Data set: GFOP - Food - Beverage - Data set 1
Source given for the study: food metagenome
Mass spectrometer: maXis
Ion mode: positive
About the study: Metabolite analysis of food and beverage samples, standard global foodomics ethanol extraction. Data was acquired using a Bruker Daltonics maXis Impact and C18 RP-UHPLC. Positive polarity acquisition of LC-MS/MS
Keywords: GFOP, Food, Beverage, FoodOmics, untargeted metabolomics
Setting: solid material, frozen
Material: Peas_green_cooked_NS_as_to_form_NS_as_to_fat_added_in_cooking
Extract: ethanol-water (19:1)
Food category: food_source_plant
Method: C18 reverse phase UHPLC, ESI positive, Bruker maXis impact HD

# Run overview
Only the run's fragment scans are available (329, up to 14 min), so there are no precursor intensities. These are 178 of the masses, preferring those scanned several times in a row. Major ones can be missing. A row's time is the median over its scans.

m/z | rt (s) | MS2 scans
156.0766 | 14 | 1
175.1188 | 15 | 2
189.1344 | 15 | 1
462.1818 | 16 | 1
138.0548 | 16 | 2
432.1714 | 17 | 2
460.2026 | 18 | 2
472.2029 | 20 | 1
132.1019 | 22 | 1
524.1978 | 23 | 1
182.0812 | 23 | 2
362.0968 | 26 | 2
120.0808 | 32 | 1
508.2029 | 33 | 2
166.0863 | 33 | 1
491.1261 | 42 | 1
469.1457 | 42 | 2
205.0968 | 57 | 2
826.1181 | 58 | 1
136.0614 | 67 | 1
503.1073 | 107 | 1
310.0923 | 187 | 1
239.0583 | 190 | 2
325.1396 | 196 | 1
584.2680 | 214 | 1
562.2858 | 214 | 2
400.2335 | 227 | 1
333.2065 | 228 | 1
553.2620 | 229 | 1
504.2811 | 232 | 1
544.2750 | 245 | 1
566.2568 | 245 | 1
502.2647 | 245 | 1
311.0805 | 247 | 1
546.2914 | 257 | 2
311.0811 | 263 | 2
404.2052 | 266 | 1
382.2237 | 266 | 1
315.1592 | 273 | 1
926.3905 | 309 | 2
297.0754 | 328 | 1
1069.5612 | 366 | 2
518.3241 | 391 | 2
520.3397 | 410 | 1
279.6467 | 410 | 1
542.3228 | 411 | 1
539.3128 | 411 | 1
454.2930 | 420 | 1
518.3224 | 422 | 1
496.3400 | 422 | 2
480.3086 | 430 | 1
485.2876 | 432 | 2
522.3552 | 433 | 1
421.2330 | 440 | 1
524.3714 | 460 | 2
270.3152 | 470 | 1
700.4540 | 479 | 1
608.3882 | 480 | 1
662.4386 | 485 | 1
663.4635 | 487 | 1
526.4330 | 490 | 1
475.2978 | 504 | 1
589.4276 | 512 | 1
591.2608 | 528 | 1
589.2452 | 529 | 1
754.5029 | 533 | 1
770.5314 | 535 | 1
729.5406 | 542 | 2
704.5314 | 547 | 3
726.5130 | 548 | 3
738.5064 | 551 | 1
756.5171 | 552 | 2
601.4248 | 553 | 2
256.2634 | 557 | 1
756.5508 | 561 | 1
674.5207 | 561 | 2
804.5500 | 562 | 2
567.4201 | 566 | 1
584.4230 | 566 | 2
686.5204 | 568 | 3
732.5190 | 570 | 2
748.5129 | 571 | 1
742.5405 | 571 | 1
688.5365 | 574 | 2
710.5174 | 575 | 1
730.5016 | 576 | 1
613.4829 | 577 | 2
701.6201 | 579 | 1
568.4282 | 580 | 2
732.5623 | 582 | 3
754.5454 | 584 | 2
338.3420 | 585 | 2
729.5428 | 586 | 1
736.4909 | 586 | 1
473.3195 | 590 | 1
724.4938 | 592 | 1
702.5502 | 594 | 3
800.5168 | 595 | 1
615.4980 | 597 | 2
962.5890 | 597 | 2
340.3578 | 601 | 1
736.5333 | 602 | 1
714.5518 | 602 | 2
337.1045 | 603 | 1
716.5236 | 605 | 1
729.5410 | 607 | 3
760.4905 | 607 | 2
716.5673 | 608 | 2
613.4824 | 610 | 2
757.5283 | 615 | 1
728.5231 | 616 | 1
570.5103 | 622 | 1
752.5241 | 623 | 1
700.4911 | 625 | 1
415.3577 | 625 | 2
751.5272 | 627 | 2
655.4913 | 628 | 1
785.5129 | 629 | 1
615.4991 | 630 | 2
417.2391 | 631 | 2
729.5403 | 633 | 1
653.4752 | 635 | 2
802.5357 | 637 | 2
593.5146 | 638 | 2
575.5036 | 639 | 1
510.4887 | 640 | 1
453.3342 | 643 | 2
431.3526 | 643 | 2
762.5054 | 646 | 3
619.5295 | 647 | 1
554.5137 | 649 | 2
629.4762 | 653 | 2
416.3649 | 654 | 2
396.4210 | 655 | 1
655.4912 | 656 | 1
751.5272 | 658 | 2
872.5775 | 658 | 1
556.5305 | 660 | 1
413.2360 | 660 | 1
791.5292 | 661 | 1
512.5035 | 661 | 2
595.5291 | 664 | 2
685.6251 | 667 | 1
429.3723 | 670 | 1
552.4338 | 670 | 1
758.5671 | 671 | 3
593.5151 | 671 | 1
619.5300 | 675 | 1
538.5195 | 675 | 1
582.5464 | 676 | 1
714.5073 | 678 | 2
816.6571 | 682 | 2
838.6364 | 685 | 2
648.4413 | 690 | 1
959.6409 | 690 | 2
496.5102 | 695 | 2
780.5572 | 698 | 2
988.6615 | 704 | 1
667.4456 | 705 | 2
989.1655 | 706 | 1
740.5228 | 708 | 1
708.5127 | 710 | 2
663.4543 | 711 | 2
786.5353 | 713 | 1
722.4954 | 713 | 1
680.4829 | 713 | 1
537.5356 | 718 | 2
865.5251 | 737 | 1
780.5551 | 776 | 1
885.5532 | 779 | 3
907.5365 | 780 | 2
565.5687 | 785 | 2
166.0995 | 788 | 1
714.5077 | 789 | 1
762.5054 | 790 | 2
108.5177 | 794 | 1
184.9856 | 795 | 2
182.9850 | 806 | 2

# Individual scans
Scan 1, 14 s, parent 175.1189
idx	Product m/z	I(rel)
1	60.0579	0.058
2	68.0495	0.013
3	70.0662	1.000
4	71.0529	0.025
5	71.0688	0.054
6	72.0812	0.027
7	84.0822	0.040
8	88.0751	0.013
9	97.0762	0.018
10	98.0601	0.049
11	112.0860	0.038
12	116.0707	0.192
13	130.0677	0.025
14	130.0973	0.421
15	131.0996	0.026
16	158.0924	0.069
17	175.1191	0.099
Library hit: Arginine; C6H14N4O2; [M+H]+; NC(N)=NCCCC(N)C(=O)O. Compound class: Organic acids and derivatives / Carboxylic acids and derivatives.
Fragment ions: 72.0812 C4H10N+ | 112.0860 C5H10N3+ loss of CH5NO2 | 116.0707 C5H10NO2+ (piece *CCCC(N)C(=O)O) | 130.0973 C5H12N3O+ loss of CH3NO | 158.0924 C6H12N3O2+ loss of NH3 | 175.1191 C6H15N4O2+ precursor

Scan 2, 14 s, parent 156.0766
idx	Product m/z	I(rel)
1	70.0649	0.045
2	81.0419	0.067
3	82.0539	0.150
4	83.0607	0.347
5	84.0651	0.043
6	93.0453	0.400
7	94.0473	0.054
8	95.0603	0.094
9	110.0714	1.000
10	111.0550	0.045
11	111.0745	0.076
Level 2: histidine | C6H9N3O2 | [M+H]+ | NC(Cc1cnc[nH]1)C(=O)O.
Fragment ions: 83.0607 C4H7N2+ (piece *Cc1cnc[nH]1) | 93.0453 C5H5N2+ loss of CH5NO2 | 95.0603 C5H7N2+ loss of CH3NO2 | 110.0714 C5H8N3+ histidine immonium | 111.0550 C5H7N2O+ loss of CH3NO

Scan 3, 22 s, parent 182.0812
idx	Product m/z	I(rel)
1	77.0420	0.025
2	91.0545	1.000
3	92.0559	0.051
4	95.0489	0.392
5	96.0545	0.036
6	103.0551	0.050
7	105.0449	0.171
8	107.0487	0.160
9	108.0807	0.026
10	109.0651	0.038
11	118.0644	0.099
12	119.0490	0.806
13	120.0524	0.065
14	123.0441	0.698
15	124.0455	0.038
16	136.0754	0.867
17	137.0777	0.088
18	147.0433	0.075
Level 2: Tyrosine | C9H11NO3 | [M+H]+ | NC(Cc1ccc(O)cc1)C(=O)O. Compound class: Carboxylic acids and derivatives.
Fragment ions: 91.0545 C7H7+ benzyl/tropylium | 95.0489 C6H7O+ (piece *c1ccc(O)cc1) | 103.0551 C8H7+ loss of CH5NO3 | 107.0487 C7H7O+ hydroxybenzyl | 109.0651 C7H9O+ (piece *Cc1ccc(O)cc1) | 118.0644 C8H8N+ loss of CH2O2 + H2O | 119.0490 C8H7O+ loss of CH5NO2 | 123.0441 C7H7O2+ loss of C2H5NO | 136.0754 C8H10NO+ tyrosine immonium | 147.0433 C9H7O2+ loss of H2O + NH3

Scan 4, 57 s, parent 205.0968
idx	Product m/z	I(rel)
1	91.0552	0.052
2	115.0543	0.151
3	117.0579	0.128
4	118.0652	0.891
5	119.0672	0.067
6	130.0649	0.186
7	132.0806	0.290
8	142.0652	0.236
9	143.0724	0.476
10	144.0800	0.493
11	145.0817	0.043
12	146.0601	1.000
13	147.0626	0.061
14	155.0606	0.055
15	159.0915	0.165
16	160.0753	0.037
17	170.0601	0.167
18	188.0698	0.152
Level 2: Tryptophan | C11H12N2O2 | [M+H]+ | NC(Cc1c[nH]c2ccccc12)C(=O)O.
Fragment ions: 91.0552 C7H7+ | 115.0543 C9H7+ loss of C2H6N2O2 | 117.0579 C8H7N+• | 118.0652 C8H8N+ (piece *c1c[nH]c2ccccc12) | 130.0649 C9H8N+ indolylmethyl (quinolinium) | 132.0806 C9H10N+ (piece *Cc1c[nH]c2ccccc12) | 142.0652 C10H8N+ loss of CH5NO2 | 143.0724 C10H9N+• | 144.0800 C10H10N+ loss of CH3NO2 | 146.0601 C9H8NO+ loss of C2H5NO | 159.0915 C10H11N2+ tryptophan immonium | 170.0601 C11H8NO+ loss of H2O + NH3 | 188.0698 C11H10NO2+ loss of NH3

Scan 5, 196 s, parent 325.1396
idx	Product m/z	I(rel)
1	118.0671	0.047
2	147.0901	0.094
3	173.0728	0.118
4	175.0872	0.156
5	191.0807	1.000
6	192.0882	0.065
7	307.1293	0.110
[M+H]+ of C15H20N2O6, probably Quinoxalinedione + 2Methyl +, Cc1cc2[nH]c(=O)c(=O)n(CC(O)C(O)C(O)CO)c2cc1C. Likely class: Diazanaphthalenes.
Fragment ions: 175.0872 C10H11N2O+ | 191.0807 C10H11N2O2+ (piece *n1c(=O)c(=O)[nH]c2cc(C)c(C)cc21) | 307.1293 C15H19N2O5+ loss of H2O
Structure candidates for C15H20N2O6 [M+H]+, most likely first: Quinoxalinedione + 2Methyl +, Cc1cc2[nH]c(=O)c(=O)n(CC(O)C(O)C(O)CO)c2cc1C: 0.79 | Cc1cc2[nH]c(=O)c(=O)[nH]c2c(CC(O)C(O)C(O)CO)c1C: 0.05 | not listed: 0.16

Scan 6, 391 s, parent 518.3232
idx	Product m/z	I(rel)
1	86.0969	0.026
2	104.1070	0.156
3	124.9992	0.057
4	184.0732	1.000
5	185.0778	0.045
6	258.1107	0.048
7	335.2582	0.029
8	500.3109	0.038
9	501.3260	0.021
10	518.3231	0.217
Fragments are those of a lysophosphatidylcholine. Mass fits LPC 18:3, C26H48NO7P, as [M+H]+.
Fragment ions: 104.1070 C5H14NO+ | 124.9992 C2H6O4P+ | 184.0732 C5H15NO4P+ | 258.1107 C8H21NO6P+ | 518.3231 C26H49NO7P+ precursor

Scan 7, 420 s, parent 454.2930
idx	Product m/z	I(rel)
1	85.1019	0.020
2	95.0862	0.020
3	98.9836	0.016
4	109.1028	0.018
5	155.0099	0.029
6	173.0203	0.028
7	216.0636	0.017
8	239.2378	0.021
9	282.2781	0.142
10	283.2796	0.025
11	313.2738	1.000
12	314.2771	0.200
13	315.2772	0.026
Fragments are those of a lysophosphatidylethanolamine. Mass fits LPE 16:0, C21H44NO7P, as [M+H]+.
Fragment ions: 313.2738 C19H37O3+

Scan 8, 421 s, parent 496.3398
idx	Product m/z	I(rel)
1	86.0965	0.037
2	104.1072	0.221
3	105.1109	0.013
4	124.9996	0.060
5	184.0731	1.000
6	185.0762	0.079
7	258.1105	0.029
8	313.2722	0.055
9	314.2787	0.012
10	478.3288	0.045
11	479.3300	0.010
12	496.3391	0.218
Level 3: LPC 16:0 | C24H50NO7P | [M+H]+. Branching and the place of the chain on the backbone are not determined.
Fragment ions: 104.1072 C5H14NO+ | 124.9996 C2H6O4P+ | 184.0731 C5H15NO4P+ | 478.3288 C24H49NO6P+ loss of H2O | 496.3391 C24H51NO7P+ precursor

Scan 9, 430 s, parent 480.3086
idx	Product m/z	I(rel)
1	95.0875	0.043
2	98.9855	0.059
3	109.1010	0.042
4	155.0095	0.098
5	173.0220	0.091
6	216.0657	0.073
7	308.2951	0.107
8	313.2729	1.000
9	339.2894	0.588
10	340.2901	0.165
Fragments are those of a lysophosphatidylethanolamine. Mass fits LPE 18:1, C23H46NO7P, as [M+H]+.
Fragment ions: 109.1010 C8H13+ | 155.0095 C3H8O5P+ | 173.0220 C3H10O6P+ | 308.2951 C20H38NO+ | 313.2729 C19H37O3+ | 339.2894 C21H39O3+

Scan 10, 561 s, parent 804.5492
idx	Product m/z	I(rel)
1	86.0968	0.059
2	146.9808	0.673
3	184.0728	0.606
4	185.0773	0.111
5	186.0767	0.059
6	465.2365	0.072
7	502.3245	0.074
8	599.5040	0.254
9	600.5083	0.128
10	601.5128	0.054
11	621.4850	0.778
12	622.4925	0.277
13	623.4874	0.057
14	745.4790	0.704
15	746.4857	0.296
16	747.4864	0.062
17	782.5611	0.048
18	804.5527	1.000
A weak lead: PC 36:4, C44H80NO8P, [M+Na]+.
Fragment ions: 86.0968 C5H12N+ | 599.5040 C39H67O4+ | 600.5083 C33H72NNaO4P+ | 622.4925 C35H70NNaO4P+ | 745.4790 C41H71NaO8P+ loss of C3H9N | 746.4857 C41H72NaO8P+• | 804.5527 C44H80NNaO8P+ precursor

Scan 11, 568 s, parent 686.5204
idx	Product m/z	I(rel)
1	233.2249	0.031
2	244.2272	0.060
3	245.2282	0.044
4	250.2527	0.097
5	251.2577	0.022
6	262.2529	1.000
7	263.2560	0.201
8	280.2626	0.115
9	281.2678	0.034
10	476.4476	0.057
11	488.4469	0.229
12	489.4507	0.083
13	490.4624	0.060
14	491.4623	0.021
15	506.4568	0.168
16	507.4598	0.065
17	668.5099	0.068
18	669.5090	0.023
A weak lead: HexCer 32:2;O3, C38H71NO9, [M+H]+.
Fragment ions: 244.2272 C14H30NO2+ | 250.2527 C17H32N+ | 262.2529 C18H32N+ | 280.2626 C18H34NO+ | 476.4476 C31H58NO2+ | 488.4469 C32H58NO2+ | 490.4624 C32H60NO2+ | 506.4568 C32H60NO3+ | 668.5099 C38H70NO8+ loss of H2O

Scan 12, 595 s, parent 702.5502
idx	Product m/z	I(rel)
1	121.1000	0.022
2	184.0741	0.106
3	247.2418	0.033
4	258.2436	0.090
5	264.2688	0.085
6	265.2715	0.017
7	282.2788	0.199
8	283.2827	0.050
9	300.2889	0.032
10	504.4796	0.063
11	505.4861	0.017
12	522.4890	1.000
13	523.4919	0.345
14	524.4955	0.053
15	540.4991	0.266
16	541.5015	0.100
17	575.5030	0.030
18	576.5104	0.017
A weak lead: HexCer 33:1;O3, C39H75NO9, [M+H]+.
Fragment ions: 258.2436 C15H32NO2+ | 264.2688 C18H34N+ | 282.2788 C18H36NO+ | 504.4796 C33H62NO2+ | 522.4890 C33H64NO3+ | 540.4991 C33H66NO4+

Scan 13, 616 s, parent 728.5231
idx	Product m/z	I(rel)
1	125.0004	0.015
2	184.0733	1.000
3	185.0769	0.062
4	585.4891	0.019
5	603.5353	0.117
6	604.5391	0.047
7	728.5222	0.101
Lipid: PC 32:3 (C40H74NO8P, [M+H]+).
Fragment ions: 184.0733 C5H15NO4P+ | 603.5353 C39H71O4+ | 728.5222 C40H75NO8P+ precursor

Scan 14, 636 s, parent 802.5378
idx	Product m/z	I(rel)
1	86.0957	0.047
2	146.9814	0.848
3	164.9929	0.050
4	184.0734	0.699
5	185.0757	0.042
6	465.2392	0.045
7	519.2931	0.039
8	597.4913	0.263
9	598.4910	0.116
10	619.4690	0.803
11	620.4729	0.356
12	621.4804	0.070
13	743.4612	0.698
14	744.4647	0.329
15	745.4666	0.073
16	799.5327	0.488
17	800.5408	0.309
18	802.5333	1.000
Lipid PC 36:5 (C44H78NO8P, [M+Na]+); chains and positions are not fixed.
Fragment ions: 86.0957 C5H12N+ | 146.9814 C2H5NaO4P+ | 164.9929 C2H7NaO5P+ | 597.4913 C42H63NO+• | 743.4612 C41H69NaO8P+ loss of C3H9N | 802.5333 C44H78NNaO8P+ precursor

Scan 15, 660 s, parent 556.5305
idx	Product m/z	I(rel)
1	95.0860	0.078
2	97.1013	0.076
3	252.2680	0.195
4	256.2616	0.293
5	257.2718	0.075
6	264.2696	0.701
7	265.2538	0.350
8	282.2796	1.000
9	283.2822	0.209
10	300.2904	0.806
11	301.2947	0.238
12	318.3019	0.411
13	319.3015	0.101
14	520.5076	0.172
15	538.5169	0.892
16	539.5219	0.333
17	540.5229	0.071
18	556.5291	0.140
Likely the lipid Cer 34:0;O3 (C34H69NO4, [M+H]+).
Fragment ions: 95.0860 C7H11+ | 97.1013 C7H13+ | 252.2680 C17H34N+ | 264.2696 C18H34N+ | 282.2796 C18H36NO+ | 300.2904 C18H38NO2+ | 520.5076 C34H66NO2+ loss of 2 H2O | 556.5291 C34H70NO4+ precursor

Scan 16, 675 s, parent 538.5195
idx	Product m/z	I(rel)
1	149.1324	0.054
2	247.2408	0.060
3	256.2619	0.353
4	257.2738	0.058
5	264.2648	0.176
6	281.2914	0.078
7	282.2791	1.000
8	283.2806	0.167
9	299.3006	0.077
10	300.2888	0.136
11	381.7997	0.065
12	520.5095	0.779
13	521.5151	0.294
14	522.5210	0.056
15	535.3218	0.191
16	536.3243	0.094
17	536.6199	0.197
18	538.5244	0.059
A weak lead: Cer 34:1;O2, C34H67NO3, [M+H]+.
Fragment ions: 149.1324 C11H17+ | 282.2791 C18H36NO+ | 300.2888 C18H38NO2+ | 520.5095 C34H66NO2+ loss of H2O | 538.5244 C34H68NO3+ precursor

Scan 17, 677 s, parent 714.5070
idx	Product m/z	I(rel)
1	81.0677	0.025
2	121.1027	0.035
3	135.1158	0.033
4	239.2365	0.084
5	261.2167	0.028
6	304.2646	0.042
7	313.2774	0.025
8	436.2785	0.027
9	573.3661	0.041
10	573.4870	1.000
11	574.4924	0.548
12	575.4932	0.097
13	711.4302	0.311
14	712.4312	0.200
phosphatidylethanolamine; PE 34:3; C39H72NO8P; [M+H]+.
Fragment ions: 239.2365 C16H31O+ | 304.2646 C20H34NO+ | 573.4870 C37H65O4+

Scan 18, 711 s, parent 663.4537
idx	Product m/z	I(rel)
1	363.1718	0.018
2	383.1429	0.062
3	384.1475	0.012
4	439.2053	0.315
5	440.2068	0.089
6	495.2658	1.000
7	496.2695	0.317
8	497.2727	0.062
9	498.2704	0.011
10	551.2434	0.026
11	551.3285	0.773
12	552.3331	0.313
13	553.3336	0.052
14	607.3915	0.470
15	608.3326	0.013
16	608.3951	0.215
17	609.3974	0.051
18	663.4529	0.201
[M+H]+ of Tris(2,4-di-tert-butylphenyl)phosphate (C42H63O4P); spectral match. CC(C)(C)c1ccc(OP(=O)(Oc2ccc(C(C)(C)C)cc2C(C)(C)C)Oc2ccc(C(C)(C)C)cc2C(C)(C)C)c(C(C)(C)C)c1.
Fragment ions: 495.2658 C30H40O4P+ | 551.3285 C34H48O4P+ | 607.3915 C38H56O4P+ loss of C4H8 | 663.4529 C42H64O4P+ precursor

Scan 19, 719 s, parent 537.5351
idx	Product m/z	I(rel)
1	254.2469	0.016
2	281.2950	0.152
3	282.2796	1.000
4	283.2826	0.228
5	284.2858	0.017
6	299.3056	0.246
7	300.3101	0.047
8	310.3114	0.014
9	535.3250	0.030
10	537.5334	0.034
Tentatively N-[2-(hexadecanoylamino)ethyl]hexadecanamide, CCCCCCCCCCCCCCCC(=O)NCCNC(=O)CCCCCCCCCCCCCCC or a related isomer (C34H68N2O2, [M+H]+). Likely class: Fatty Acyls.
Fragment ions: 281.2950 C18H37N2+ | 282.2796 C18H36NO+ | 299.3056 C18H39N2O+ | 537.5334 C34H69N2O2+ precursor

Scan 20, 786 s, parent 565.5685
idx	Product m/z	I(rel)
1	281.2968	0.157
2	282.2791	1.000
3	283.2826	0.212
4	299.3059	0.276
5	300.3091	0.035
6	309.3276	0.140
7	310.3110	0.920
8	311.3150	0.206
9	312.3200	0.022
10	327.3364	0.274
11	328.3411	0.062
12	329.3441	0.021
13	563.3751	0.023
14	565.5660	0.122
Tentatively N-[2-(hexadecanoylamino)ethyl]octadecanamide, CCCCCCCCCCCCCCCCCC(=O)NCCNC(=O)CCCCCCCCCCCCCCC or a related isomer (C36H72N2O2, [M+H]+). Likely class: Fatty Acyls.
Fragment ions: 282.2791 C18H36NO+ | 299.3059 C18H39N2O+ | 309.3276 C20H41N2+ | 310.3110 C20H40NO+ | 327.3364 C20H43N2O+ | 565.5660 C36H73N2O2+ precursor

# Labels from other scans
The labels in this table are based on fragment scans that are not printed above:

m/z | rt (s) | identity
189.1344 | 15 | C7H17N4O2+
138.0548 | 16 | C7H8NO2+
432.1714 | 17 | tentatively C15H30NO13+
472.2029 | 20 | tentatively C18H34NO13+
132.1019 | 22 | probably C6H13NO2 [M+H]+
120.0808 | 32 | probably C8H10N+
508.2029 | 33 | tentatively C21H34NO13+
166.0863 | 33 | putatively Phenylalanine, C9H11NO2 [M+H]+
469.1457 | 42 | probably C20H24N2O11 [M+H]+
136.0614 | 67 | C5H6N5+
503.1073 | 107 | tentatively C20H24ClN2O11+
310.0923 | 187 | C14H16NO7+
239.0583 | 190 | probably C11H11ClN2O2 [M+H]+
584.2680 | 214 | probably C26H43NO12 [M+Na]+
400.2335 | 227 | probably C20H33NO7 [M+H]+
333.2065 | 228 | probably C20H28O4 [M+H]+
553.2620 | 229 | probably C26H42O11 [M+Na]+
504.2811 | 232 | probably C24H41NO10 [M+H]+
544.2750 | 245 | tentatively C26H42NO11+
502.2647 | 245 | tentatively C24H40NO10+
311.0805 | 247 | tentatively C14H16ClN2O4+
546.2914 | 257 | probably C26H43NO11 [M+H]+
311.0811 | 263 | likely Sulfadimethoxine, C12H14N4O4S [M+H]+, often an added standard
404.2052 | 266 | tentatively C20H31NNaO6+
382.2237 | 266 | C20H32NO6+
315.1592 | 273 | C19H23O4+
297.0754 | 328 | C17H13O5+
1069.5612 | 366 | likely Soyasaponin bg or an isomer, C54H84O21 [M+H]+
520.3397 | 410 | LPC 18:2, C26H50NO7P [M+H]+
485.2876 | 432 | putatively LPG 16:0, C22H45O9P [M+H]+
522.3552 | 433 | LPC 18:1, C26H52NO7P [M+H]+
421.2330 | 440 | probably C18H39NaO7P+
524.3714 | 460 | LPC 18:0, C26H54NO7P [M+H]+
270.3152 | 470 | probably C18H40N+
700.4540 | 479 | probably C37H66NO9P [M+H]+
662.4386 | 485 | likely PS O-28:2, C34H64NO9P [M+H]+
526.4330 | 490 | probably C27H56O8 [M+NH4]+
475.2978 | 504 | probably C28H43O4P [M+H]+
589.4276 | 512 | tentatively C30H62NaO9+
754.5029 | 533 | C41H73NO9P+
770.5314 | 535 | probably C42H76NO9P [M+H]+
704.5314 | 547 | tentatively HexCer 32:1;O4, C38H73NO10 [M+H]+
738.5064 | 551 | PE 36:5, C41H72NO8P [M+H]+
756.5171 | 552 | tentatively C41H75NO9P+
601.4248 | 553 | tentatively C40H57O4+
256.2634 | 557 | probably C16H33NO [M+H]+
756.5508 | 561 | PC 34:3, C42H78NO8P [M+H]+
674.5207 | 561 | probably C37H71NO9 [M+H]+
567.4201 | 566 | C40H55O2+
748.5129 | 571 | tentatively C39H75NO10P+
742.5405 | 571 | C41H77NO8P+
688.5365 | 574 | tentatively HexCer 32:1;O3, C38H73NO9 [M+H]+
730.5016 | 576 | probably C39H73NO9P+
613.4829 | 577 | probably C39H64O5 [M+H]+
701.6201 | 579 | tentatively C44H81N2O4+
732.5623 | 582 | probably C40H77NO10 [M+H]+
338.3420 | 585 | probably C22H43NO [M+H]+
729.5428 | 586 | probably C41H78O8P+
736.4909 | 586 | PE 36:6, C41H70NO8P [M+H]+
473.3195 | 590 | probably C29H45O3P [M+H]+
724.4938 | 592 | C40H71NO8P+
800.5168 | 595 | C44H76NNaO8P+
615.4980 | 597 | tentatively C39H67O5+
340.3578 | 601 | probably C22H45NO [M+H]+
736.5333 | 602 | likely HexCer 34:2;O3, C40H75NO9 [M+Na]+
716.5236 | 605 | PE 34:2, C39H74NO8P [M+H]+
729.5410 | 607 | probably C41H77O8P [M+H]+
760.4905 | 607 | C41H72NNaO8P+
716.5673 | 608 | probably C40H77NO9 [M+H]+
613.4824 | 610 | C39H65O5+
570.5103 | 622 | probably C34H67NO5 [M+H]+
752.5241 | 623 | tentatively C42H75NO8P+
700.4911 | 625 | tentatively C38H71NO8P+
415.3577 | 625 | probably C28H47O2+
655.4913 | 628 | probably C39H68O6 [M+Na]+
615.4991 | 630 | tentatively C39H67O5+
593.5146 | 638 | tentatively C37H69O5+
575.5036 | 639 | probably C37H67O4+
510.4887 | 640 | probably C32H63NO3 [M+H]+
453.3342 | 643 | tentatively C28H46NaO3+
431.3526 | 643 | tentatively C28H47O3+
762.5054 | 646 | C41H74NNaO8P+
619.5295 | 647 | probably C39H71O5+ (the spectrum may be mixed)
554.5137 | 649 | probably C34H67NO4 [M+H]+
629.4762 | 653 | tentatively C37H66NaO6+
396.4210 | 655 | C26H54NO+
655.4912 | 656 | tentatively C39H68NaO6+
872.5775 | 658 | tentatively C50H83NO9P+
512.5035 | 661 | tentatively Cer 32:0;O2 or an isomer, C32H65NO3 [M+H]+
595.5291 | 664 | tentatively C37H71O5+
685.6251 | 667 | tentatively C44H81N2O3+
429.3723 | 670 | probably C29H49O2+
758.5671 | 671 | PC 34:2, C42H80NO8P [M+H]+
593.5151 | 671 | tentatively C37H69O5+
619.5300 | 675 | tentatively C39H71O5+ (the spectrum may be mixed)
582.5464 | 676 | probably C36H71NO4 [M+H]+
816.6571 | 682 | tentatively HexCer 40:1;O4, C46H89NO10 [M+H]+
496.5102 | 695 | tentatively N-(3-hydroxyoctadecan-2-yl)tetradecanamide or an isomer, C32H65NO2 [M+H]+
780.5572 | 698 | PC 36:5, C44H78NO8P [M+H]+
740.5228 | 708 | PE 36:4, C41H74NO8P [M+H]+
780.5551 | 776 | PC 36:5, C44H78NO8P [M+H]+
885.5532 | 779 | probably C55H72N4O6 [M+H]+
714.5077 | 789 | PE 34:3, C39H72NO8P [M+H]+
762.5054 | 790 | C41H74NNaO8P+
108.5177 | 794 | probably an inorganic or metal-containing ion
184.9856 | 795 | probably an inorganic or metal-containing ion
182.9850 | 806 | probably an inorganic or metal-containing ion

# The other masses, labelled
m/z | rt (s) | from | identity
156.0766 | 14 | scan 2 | putatively histidine, C6H9N3O2 [M+H]+
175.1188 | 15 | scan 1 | putatively Arginine, C6H14N4O2 [M+H]+
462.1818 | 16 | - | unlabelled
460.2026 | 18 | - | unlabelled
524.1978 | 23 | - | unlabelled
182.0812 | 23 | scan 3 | putatively Tyrosine, C9H11NO3 [M+H]+
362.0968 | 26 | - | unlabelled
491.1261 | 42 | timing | probably [M+Na]+ of the molecule that gives 469.1457 (C20H24N2O11)
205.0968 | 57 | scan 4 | putatively Tryptophan, C11H12N2O2 [M+H]+
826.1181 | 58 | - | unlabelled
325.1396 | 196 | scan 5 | likely Quinoxalinedione + 2Methyl +, C15H20N2O6 [M+H]+
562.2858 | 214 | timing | probably [M+H]+ of the molecule that gives 584.2680 (C26H43NO12)
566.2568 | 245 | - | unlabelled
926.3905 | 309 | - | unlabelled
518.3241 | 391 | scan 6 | LPC 18:3, C26H48NO7P [M+H]+
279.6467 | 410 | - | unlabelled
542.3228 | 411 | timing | probably [M+Na]+ of the molecule that gives 520.3397 (LPC 18:2)
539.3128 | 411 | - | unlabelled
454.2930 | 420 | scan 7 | LPE 16:0, C21H44NO7P [M+H]+
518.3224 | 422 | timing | probably [M+Na]+ of the molecule that gives 496.3400 (LPC 16:0)
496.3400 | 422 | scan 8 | LPC 16:0, C24H50NO7P [M+H]+
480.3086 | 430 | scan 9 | LPE 18:1, C23H46NO7P [M+H]+
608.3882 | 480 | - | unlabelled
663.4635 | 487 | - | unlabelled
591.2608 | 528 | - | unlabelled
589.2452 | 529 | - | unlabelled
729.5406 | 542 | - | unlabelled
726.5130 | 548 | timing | probably [M+Na]+ of the molecule that gives 704.5314 (tentatively HexCer 32:1;O4)
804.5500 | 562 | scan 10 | tentatively PC 36:4, C44H80NO8P [M+Na]+
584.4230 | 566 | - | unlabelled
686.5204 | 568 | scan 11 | tentatively HexCer 32:2;O3, C38H71NO9 [M+H]+
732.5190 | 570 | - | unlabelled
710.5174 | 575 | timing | probably [M+Na]+ of the molecule that gives 688.5365 (tentatively HexCer 32:1;O3)
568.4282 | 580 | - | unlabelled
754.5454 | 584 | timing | probably [M+Na]+ of the molecule that gives 732.5623 (C40H77NO10)
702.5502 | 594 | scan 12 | tentatively HexCer 33:1;O3, C39H75NO9 [M+H]+
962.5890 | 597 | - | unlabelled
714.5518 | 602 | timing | probably [M+H]+ of the molecule that gives 736.5333 (likely HexCer 34:2;O3)
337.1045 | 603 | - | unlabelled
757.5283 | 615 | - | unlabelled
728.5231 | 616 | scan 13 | PC 32:3, C40H74NO8P [M+H]+
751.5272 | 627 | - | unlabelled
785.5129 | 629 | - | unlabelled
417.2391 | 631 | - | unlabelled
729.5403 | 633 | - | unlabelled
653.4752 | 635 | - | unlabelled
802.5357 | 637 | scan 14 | PC 36:5, C44H78NO8P [M+Na]+
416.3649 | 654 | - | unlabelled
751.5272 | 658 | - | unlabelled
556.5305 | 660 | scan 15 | likely Cer 34:0;O3, C34H69NO4 [M+H]+
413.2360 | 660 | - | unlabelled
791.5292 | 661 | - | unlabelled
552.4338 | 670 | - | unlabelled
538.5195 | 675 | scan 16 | tentatively Cer 34:1;O2, C34H67NO3 [M+H]+
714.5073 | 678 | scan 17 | PE 34:3, C39H72NO8P [M+H]+
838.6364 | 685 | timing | probably [M+Na]+ of the molecule that gives 816.6571 (tentatively HexCer 40:1;O4)
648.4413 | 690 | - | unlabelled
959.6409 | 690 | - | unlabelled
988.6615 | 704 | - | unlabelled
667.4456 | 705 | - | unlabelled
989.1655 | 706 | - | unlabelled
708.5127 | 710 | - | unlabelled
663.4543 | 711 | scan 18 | putatively Tris(2,4-di-tert-butylphenyl)phosphate, C42H63O4P [M+H]+, usually a lab contaminant
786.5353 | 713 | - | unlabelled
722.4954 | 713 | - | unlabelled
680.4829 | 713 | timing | probably [M+NH4]+ of the molecule that gives 663.4543 (putatively Tris(2,4-di-tert-butylphenyl)phosphate), usually a lab contaminant
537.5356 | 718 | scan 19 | tentatively N-[2-(hexadecanoylamino)ethyl]hexadecanamide or an isomer, C34H68N2O2 [M+H]+, usually a lab contaminant
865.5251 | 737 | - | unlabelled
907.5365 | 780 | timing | probably [M+Na]+ of the molecule that gives 885.5532 (C55H72N4O6)
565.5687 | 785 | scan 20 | tentatively N-[2-(hexadecanoylamino)ethyl]octadecanamide or an isomer, C36H72N2O2 [M+H]+, usually a lab contaminant
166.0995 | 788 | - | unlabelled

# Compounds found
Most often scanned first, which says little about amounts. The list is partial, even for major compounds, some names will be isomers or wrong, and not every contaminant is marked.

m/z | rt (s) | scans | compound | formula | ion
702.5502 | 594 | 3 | tentatively HexCer 33:1;O3 | C39H75NO9 | [M+H]+
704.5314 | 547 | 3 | tentatively HexCer 32:1;O4 | C38H73NO10 | [M+H]+
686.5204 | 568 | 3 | tentatively HexCer 32:2;O3 | C38H71NO9 | [M+H]+
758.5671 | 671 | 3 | PC 34:2 | C42H80NO8P | [M+H]+
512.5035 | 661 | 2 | tentatively Cer 32:0;O2 or an isomer | C32H65NO3 | [M+H]+
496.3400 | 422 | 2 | LPC 16:0 | C24H50NO7P | [M+H]+
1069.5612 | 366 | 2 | likely Soyasaponin bg or an isomer | C54H84O21 | [M+H]+
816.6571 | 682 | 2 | tentatively HexCer 40:1;O4 | C46H89NO10 | [M+H]+
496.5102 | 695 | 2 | tentatively N-(3-hydroxyoctadecan-2-yl)tetradecanamide or an isomer | C32H65NO2 | [M+H]+
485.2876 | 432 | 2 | putatively LPG 16:0 | C22H45O9P | [M+H]+
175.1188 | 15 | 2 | putatively Arginine | C6H14N4O2 | [M+H]+
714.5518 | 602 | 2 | likely HexCer 34:2;O3 | C40H75NO9 | probably [M+H]+
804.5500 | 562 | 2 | tentatively PC 36:4 | C44H80NO8P | [M+Na]+
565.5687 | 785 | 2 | tentatively N-[2-(hexadecanoylamino)ethyl]octadecanamide or an isomer, usually a lab contaminant | C36H72N2O2 | [M+H]+
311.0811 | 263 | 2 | likely Sulfadimethoxine, often an added standard | C12H14N4O4S | [M+H]+
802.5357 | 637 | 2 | PC 36:5 | C44H78NO8P | [M+Na]+
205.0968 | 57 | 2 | putatively Tryptophan | C11H12N2O2 | [M+H]+
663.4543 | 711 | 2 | putatively Tris(2,4-di-tert-butylphenyl)phosphate, usually a lab contaminant | C42H63O4P | [M+H]+
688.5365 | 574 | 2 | tentatively HexCer 32:1;O3 | C38H73NO9 | [M+H]+
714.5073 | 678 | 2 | PE 34:3 | C39H72NO8P | [M+H]+
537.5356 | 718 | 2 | tentatively N-[2-(hexadecanoylamino)ethyl]hexadecanamide or an isomer, usually a lab contaminant | C34H68N2O2 | [M+H]+
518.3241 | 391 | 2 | LPC 18:3 | C26H48NO7P | [M+H]+
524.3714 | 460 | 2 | LPC 18:0 | C26H54NO7P | [M+H]+
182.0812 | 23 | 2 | putatively Tyrosine | C9H11NO3 | [M+H]+
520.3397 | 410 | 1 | LPC 18:2 | C26H50NO7P | [M+H]+
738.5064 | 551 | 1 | PE 36:5 | C41H72NO8P | [M+H]+
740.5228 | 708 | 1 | PE 36:4 | C41H74NO8P | [M+H]+
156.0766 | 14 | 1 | putatively histidine | C6H9N3O2 | [M+H]+
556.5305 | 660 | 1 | likely Cer 34:0;O3 | C34H69NO4 | [M+H]+
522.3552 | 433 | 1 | LPC 18:1 | C26H52NO7P | [M+H]+
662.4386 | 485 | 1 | likely PS O-28:2 | C34H64NO9P | [M+H]+
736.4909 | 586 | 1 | PE 36:6 | C41H70NO8P | [M+H]+
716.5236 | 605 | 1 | PE 34:2 | C39H74NO8P | [M+H]+
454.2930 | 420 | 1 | LPE 16:0 | C21H44NO7P | [M+H]+
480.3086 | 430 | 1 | LPE 18:1 | C23H46NO7P | [M+H]+
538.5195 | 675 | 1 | tentatively Cer 34:1;O2 | C34H67NO3 | [M+H]+
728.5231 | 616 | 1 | PC 32:3 | C40H74NO8P | [M+H]+
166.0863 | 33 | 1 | putatively Phenylalanine | C9H11NO2 | [M+H]+
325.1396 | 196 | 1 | likely Quinoxalinedione + 2Methyl + | C15H20N2O6 | [M+H]+
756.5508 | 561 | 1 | PC 34:3 | C42H78NO8P | [M+H]+